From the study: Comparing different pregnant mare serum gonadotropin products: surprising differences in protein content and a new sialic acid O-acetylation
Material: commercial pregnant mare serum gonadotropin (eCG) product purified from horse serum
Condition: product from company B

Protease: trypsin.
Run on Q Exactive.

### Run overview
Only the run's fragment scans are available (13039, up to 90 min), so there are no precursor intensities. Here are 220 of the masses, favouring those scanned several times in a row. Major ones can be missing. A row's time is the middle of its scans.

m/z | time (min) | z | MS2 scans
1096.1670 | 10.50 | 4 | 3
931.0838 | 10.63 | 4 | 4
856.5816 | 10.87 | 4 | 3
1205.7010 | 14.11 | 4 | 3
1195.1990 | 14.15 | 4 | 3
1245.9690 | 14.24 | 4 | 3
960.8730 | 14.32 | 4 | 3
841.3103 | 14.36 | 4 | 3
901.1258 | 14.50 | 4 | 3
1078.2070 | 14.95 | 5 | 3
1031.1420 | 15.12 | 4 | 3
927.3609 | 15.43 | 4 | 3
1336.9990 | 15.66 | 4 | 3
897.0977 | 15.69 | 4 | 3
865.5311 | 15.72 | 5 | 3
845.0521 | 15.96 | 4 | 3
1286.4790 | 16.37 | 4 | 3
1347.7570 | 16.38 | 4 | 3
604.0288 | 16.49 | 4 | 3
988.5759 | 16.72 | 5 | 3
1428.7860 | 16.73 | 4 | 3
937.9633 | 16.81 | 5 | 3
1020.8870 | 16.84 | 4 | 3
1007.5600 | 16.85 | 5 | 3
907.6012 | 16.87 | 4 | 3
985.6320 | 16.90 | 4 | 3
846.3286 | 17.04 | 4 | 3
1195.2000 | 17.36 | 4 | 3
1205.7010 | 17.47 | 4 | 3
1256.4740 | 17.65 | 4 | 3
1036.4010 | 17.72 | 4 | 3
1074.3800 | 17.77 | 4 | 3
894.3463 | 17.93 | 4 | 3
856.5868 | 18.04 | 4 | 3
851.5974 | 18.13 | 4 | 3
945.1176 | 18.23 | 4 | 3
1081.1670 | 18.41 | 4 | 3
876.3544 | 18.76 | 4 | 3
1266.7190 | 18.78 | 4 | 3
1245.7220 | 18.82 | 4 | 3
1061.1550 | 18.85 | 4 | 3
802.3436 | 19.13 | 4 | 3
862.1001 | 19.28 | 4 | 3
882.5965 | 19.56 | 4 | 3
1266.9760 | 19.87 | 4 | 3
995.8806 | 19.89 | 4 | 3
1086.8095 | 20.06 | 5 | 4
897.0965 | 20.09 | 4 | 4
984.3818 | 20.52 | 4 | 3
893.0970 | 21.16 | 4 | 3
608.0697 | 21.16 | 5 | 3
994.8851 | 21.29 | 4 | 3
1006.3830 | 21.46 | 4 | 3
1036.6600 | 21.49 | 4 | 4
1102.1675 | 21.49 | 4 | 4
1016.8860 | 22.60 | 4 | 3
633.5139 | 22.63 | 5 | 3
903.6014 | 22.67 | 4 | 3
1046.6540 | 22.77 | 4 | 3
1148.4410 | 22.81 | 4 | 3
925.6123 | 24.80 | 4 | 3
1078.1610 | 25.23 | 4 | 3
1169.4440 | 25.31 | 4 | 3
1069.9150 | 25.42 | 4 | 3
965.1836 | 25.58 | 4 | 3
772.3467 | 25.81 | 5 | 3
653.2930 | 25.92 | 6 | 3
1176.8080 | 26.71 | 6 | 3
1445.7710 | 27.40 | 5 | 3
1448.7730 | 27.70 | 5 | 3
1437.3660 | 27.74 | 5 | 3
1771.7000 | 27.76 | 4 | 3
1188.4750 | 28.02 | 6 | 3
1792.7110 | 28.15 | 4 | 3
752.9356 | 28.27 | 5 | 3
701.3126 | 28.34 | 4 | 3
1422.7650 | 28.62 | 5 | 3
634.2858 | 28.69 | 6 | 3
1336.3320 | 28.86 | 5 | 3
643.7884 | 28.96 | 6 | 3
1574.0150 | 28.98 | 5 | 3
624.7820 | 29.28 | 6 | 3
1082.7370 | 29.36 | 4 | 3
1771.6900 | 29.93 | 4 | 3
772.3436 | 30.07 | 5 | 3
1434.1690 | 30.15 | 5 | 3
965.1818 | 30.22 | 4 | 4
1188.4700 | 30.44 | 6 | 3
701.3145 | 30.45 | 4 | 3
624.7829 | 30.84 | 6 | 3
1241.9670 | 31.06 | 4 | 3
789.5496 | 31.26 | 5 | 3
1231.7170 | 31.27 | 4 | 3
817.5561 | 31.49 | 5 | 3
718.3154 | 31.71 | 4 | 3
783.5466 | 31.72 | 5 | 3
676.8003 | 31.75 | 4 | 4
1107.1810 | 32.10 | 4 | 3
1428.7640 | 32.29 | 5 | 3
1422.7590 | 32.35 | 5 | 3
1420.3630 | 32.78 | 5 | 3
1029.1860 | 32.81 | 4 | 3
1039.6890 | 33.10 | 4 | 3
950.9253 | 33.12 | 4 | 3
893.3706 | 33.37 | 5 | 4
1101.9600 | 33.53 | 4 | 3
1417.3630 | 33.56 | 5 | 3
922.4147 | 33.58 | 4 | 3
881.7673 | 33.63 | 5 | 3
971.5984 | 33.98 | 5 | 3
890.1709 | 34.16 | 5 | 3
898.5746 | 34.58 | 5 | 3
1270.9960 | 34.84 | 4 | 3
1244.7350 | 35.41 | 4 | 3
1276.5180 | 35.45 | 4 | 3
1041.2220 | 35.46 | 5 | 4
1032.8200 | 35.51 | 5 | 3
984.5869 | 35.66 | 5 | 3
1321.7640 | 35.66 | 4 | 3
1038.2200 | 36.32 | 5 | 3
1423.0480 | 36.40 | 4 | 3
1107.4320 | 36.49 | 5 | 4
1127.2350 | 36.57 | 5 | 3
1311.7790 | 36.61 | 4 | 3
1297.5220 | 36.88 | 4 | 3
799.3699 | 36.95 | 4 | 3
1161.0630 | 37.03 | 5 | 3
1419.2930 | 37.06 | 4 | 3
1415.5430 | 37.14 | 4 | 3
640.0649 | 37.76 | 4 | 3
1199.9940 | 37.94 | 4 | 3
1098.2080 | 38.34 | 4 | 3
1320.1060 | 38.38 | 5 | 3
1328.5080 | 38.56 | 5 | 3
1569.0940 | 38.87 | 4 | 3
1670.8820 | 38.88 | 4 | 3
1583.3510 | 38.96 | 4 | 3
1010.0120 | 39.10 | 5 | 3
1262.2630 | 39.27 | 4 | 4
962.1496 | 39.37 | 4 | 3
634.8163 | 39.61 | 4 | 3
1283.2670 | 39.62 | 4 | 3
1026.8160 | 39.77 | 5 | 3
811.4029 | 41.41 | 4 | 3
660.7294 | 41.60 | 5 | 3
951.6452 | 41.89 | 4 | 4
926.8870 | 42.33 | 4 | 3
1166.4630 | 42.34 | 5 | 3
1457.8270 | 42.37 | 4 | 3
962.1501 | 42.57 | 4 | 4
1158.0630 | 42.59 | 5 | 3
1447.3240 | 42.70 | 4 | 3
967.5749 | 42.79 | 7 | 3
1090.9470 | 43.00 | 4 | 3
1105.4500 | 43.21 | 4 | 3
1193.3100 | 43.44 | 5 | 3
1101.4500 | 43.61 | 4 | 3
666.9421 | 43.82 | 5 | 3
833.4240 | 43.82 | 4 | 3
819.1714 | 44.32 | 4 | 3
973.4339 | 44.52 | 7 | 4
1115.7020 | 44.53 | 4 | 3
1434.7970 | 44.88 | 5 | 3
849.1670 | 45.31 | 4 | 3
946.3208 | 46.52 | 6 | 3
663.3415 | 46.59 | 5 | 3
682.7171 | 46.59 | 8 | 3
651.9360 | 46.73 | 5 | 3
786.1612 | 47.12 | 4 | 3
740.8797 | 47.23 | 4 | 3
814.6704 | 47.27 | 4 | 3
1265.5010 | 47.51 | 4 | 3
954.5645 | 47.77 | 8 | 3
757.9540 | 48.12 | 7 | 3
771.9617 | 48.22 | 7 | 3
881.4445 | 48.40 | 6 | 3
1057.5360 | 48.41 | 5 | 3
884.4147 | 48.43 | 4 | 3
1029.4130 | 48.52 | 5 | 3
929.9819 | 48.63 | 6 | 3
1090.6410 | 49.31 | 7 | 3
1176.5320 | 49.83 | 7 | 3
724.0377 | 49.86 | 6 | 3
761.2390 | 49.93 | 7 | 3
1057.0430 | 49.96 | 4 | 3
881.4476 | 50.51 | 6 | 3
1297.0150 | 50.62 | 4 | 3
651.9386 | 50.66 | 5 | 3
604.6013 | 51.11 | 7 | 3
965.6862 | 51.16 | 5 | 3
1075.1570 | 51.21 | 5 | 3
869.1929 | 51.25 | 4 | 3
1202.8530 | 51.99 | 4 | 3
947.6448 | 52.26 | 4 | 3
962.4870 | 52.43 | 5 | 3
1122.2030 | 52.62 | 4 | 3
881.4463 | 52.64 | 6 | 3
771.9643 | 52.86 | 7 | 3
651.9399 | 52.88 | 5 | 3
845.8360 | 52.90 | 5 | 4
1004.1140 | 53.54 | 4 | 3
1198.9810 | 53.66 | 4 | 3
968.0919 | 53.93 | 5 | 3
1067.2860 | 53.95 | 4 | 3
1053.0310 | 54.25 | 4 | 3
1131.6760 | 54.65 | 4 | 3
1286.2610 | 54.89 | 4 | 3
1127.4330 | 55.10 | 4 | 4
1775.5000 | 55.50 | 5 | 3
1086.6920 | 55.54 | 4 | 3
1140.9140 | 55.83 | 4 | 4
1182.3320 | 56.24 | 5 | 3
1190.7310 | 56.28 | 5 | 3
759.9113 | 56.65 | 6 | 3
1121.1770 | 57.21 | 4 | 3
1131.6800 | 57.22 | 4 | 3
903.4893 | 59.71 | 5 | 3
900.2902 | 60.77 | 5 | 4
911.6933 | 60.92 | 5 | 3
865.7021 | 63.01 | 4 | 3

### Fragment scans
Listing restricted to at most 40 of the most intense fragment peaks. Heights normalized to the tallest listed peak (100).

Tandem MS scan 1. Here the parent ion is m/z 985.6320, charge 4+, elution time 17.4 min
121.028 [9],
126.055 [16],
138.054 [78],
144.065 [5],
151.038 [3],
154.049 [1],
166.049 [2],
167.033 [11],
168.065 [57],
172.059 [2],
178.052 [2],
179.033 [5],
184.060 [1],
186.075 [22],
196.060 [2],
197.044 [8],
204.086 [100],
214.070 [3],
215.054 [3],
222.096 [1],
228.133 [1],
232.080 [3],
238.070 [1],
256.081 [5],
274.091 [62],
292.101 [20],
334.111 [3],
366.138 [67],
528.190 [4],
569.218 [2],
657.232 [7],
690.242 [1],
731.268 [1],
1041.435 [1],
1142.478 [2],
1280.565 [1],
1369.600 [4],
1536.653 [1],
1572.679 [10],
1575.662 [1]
Ranking: none found

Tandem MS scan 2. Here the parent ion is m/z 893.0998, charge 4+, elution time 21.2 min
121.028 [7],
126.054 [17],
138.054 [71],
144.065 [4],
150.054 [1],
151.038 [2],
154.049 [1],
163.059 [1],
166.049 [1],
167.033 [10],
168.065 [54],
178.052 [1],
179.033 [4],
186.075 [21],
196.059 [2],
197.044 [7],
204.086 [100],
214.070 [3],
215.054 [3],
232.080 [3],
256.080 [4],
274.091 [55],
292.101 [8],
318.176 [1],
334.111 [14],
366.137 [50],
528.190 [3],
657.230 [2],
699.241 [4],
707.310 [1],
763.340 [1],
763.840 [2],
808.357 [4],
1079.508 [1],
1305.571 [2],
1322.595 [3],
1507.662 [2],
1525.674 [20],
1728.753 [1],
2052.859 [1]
Ranking:
1. ENGTITTNEMGR plus an N-glycan near 2246 Da; its composition is open, taking the precursor as the M+1 isotope peak [0.90]
Peak labels:
- 204.086: oxonium HexNAc
- 138.054: oxonium HexNAc fragment
- 274.091: oxonium NeuAc-H2O
- 168.065: oxonium HexNAc-2H2O
- 366.137: oxonium HexHexNAc
- 186.075: oxonium HexNAc-H2O
- 1525.674: Y1
- 292.101: oxonium NeuAc
- 144.065: oxonium HexNAc fragment
- 808.357: y7
- 528.190: oxonium Hex2HexNAc
- 1322.595: Y0
- 657.230: oxonium HexHexNAcNeuAc
- 763.840: Y1^2 iso1
- 2052.859: Y4
- 763.340: Y1^2
- 707.310: y6
- 1079.508: y10
- 1728.753: Y2

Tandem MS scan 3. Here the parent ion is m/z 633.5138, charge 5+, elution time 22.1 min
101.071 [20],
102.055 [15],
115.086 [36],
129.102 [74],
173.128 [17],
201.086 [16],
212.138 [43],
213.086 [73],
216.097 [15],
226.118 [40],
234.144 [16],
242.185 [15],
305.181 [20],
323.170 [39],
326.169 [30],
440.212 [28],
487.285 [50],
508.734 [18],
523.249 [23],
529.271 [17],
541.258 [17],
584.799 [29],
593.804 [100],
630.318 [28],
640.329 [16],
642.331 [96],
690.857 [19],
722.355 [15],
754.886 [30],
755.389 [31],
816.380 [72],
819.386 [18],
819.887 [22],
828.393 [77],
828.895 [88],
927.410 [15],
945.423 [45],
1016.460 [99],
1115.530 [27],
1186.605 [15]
Ranking:
1. KLTSGPSSGNKEPPQPDLNTVAEGETSHASK [0.99]
Peak labels:
- 593.804: b12^2
- 1016.460: y10
- 642.331: b13^2
- 828.895: y16^2 iso1
- 828.393: y16^2
- 129.102: y1-H2O
- 213.086: PD internal
- 816.380: y8
- 487.285: b5
- 945.423: y9
- 226.118: PQ internal
- 323.170: PPQ internal
- 755.389: b15^2 iso1
- 326.169: PDL internal
- 754.886: b15^2
- 584.799: b12-H2O^2
- 630.318: y6
- 440.212: PDLN internal
- 1115.530: y11
- 819.887: y16-NH3^2
- 305.181: y3
- 101.071: imm Q
- 690.857: b14^2
- 819.386: y16-H2O^2
- 508.734: y10^2
- 541.258: PDLNT internal
- 529.271: y5
- 234.144: y2
- 640.329: PDLNTV internal
- 201.086: AE internal
- 102.055: imm E
- 216.097: NT internal
- 927.410: y9-H2O
- 242.185: b2
- 1186.605: b12
- 722.355: y14^2

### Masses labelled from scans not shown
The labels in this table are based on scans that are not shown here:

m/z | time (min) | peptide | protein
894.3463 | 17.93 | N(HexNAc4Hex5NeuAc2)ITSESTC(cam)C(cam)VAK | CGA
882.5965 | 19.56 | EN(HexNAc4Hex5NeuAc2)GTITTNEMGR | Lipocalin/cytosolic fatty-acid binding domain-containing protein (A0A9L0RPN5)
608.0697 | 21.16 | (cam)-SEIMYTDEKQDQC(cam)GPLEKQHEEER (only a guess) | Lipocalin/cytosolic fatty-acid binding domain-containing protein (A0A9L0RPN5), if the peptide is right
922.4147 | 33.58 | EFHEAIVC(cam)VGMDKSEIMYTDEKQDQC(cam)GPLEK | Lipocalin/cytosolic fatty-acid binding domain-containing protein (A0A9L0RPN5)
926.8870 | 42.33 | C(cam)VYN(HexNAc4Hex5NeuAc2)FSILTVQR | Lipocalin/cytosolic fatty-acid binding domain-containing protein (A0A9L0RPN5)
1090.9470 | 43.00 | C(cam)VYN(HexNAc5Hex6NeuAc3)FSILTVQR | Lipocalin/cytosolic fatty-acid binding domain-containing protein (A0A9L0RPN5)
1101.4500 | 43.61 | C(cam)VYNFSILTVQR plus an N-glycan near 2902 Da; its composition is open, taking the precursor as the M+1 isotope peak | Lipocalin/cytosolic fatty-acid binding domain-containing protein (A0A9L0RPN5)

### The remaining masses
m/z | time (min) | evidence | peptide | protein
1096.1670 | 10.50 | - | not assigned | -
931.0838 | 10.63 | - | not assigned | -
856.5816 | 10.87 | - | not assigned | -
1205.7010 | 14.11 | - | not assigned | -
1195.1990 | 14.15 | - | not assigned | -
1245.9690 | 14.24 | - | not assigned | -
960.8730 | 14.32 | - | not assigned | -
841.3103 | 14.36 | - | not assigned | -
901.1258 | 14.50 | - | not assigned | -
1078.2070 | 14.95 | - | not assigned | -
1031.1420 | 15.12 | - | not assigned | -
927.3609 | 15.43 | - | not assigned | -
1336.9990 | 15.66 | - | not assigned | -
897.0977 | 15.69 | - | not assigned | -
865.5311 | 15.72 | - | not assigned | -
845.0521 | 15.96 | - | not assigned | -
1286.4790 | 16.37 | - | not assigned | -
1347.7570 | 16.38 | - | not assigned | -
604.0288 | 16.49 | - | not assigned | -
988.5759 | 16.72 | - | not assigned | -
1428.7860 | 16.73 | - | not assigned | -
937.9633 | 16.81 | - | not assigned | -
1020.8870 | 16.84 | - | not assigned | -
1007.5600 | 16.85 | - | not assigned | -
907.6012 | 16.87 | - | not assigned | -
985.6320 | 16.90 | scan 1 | not assigned | -
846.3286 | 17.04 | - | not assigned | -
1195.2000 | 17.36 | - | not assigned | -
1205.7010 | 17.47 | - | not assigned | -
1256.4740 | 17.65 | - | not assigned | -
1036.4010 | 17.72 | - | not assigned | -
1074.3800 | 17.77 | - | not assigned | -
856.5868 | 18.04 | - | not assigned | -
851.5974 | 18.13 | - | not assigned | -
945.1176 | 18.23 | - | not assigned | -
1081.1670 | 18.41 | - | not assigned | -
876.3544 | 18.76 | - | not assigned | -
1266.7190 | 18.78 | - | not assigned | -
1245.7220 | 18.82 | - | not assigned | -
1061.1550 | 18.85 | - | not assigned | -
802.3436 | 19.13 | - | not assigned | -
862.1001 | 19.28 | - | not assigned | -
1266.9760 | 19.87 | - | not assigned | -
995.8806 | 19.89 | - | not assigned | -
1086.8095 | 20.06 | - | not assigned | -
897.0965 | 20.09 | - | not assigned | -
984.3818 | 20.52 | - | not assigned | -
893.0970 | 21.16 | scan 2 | ENGTITTNEMGR, glycosylated (about 2246 Da of glycan, composition uncertain), taking the precursor as the M+1 isotope peak | Lipocalin/cytosolic fatty-acid binding domain-containing protein (A0A9L0RPN5)
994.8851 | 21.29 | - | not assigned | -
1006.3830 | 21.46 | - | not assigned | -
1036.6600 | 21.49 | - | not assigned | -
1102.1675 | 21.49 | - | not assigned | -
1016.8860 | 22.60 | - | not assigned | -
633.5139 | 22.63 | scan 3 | KLTSGPSSGNKEPPQPDLNTVAEGETSHASK | TGOLN2
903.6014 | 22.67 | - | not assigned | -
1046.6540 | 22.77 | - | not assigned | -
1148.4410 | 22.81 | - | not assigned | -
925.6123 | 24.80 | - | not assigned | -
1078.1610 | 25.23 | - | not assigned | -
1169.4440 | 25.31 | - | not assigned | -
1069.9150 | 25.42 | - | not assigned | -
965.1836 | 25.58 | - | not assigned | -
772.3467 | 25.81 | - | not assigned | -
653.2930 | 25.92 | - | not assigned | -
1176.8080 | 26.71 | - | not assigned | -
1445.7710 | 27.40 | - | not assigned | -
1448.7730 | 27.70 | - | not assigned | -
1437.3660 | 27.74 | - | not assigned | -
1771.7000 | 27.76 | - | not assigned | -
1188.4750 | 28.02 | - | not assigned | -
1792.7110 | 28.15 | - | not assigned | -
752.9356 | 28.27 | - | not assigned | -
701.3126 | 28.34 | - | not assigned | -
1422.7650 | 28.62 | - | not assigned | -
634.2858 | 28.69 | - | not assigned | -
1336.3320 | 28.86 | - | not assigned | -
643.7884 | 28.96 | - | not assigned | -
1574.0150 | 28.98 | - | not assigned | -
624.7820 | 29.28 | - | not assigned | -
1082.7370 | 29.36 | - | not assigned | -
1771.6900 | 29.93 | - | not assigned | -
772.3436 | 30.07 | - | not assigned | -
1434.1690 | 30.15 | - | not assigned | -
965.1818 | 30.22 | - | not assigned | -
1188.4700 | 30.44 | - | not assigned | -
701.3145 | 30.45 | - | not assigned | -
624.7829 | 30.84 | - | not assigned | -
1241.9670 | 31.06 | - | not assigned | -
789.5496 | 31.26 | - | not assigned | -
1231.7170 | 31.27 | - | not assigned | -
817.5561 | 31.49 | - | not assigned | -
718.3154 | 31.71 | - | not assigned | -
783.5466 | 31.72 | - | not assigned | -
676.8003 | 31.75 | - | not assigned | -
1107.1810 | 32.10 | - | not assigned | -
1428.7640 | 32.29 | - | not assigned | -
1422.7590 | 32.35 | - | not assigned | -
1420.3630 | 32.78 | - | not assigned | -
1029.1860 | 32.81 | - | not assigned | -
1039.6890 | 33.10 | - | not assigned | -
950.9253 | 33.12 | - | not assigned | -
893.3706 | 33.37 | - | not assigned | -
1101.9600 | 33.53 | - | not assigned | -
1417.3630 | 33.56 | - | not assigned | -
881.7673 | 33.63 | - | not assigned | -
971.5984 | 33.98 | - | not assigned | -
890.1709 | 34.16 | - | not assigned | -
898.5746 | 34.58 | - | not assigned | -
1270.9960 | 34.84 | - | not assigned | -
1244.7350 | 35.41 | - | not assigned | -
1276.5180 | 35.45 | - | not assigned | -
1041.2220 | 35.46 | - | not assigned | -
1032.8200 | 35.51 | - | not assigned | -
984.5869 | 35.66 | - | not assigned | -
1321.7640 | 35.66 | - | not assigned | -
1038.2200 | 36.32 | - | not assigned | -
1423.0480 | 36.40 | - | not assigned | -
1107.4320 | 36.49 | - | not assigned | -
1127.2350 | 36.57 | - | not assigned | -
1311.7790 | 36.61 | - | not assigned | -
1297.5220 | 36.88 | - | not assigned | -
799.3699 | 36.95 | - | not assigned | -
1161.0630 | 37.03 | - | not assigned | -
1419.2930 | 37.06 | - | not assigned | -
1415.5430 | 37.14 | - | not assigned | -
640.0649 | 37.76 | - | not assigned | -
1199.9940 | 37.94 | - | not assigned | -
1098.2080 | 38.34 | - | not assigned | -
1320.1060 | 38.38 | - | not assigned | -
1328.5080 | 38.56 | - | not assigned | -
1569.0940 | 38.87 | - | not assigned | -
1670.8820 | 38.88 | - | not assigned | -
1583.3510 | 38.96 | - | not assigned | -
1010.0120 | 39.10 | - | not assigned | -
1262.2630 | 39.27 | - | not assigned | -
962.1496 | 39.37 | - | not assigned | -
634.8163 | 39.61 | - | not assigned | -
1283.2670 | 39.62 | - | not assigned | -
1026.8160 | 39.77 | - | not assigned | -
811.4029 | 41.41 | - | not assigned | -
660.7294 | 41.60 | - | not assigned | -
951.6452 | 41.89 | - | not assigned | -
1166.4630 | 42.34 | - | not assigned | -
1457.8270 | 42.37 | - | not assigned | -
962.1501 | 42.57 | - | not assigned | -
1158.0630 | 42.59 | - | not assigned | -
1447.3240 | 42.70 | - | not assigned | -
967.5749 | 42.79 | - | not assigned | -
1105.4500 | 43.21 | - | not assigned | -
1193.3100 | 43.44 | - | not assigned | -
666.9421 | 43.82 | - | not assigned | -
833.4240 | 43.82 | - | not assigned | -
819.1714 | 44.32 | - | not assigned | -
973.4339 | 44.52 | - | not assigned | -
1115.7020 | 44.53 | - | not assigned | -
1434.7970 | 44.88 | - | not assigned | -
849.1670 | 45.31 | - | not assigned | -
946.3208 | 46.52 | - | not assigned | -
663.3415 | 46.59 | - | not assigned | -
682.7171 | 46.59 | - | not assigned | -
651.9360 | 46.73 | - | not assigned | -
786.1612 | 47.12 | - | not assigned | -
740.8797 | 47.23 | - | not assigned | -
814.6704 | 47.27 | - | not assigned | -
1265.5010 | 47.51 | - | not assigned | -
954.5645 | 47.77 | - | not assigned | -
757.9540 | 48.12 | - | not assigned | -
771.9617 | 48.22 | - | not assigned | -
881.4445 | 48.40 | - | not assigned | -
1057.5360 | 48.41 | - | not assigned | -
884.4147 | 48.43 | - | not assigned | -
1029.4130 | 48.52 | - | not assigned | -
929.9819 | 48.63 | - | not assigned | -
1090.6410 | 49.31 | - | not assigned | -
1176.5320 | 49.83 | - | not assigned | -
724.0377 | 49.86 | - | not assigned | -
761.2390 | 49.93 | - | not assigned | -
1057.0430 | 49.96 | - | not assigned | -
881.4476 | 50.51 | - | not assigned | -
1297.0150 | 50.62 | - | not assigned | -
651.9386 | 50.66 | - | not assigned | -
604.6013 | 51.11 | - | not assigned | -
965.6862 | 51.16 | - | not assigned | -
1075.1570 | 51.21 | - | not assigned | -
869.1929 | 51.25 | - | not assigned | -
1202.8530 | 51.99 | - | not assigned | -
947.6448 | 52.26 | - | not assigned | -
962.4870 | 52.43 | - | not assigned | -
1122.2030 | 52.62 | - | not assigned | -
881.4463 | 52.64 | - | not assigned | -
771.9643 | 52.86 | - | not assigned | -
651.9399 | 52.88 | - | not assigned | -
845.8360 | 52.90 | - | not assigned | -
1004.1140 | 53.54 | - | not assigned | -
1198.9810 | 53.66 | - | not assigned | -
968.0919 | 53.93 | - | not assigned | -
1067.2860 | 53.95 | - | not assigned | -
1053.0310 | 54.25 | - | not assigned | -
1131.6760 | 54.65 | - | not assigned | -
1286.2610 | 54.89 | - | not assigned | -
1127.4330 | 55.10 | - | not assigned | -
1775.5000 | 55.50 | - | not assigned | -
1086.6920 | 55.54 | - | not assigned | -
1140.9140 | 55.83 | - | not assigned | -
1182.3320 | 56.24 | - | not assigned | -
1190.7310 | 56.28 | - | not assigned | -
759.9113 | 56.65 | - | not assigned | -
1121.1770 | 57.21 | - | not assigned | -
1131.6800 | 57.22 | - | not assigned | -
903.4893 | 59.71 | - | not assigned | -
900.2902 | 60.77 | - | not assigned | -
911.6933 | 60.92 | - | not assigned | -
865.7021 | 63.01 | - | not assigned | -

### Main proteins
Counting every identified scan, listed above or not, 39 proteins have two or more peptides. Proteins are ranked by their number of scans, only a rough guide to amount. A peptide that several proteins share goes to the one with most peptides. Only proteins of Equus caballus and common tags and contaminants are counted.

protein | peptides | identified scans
Lipocalin/cytosolic fatty-acid binding domain-containing protein (LOC100050100, A0A9L0RPN5) | 23 | 415
Serpin family G member 1 (SERPING1, F7CZW9) | 15 | 39
Maltase-glucoamylase (MGAM, A0A3Q2LDB5) | 18 | 36
CN hydrolase domain-containing protein (A0A9L0RVT4) | 9 | 25
Trans-golgi network protein 2 (TGOLN2, A0A3Q2KP35) | 3 | 13
Antithrombin-III (SERPINC1, A0A9L0S3J2) | 9 | 12
Protein AMBP (AMBP, A0A5F5PEG5) | 9 | 12
Transthyretin (TTR, F6UL68) | 8 | 10
Lutropin/choriogonadotropin subunit beta (LHB, P08751) | 4 | 10
Ectonucleotide pyrophosphatase/phosphodiesterase family member 5 (ENPP5, A0A3Q2HFH0) | 6 | 9
Alpha-2-HS-glycoprotein (AHSG, A0A5F5Q0V8) | 3 | 9
Glycoprotein hormones alpha chain (CGA, P01220) | 3 | 8
Serpin family A member 1 (SERPINA1, F7CYP1) | 7 | 7
Superoxide dismutase [Cu-Zn] (SOD1, P00443) | 4 | 6
C3/C5 convertase (C2, A0A3Q2HC43) | 2 | 6
Histidine-rich glycoprotein (hrg, A0A915VF08) | 4 | 5
Pantetheinase (VNN1, F6Z129) | 4 | 5
Collagen type I alpha 1 chain (COL1A1, A0A9L0RB71) | 3 | 5
Fibrillin-1 (FBN1, F7CKI7) | 2 | 5
Vitronectin (VTN, F6V881) | 2 | 5
Vitamin D-binding protein (GC, F6T0P6) | 3 | 4
TNF receptor superfamily member 1B (TNFRSF1B, F6PQ32) | 3 | 4
Transcobalamin 1 (TCN1, A0A9L0T6I6) | 3 | 4
Apolipoprotein D (APOD, A0A9L0SZP4) | 3 | 4
Immunoglobulin heavy constant mu (IGHM, H9GZQ9) | 3 | 4
Hemoglobin subunit alpha (HBA, P01958) | 3 | 3
Albumin (ALB, P35747) | 3 | 3
Keratin, type I cytoskeletal 10 (KRT10, P13645, Homo sapiens), a common contaminant | 3 | 3
Protein HEG homolog 1 (HEG1, A0A9L0S3K4) | 3 | 3
Alpha-1-B glycoprotein (A1BG, F6VJR6) | 3 | 3
Inter-alpha-trypsin inhibitor (P04365) | 2 | 2
Keratin, type I cytoskeletal 9 (KRT9, P35527, Homo sapiens), a common contaminant | 2 | 2
Uncharacterized protein (A0A9L0SX36) | 2 | 2
Multiple epidermal growth factor-like domains protein 9 (MEGF9, F7CNQ3) | 2 | 2
Extracellular matrix protein 1 (ECM1, F6QYS3) | 2 | 2
Serpin family F member 2 (SERPINF2, A0A9L0TER8) | 2 | 2
Prosaposin (PSAP, F6YQM5) | 2 | 2
Beta-1,4-glucuronyltransferase 1 (B4GAT1, F7D0B5) | 2 | 2
Carbonic anhydrase (CA1, F6ZBG0) | 2 | 2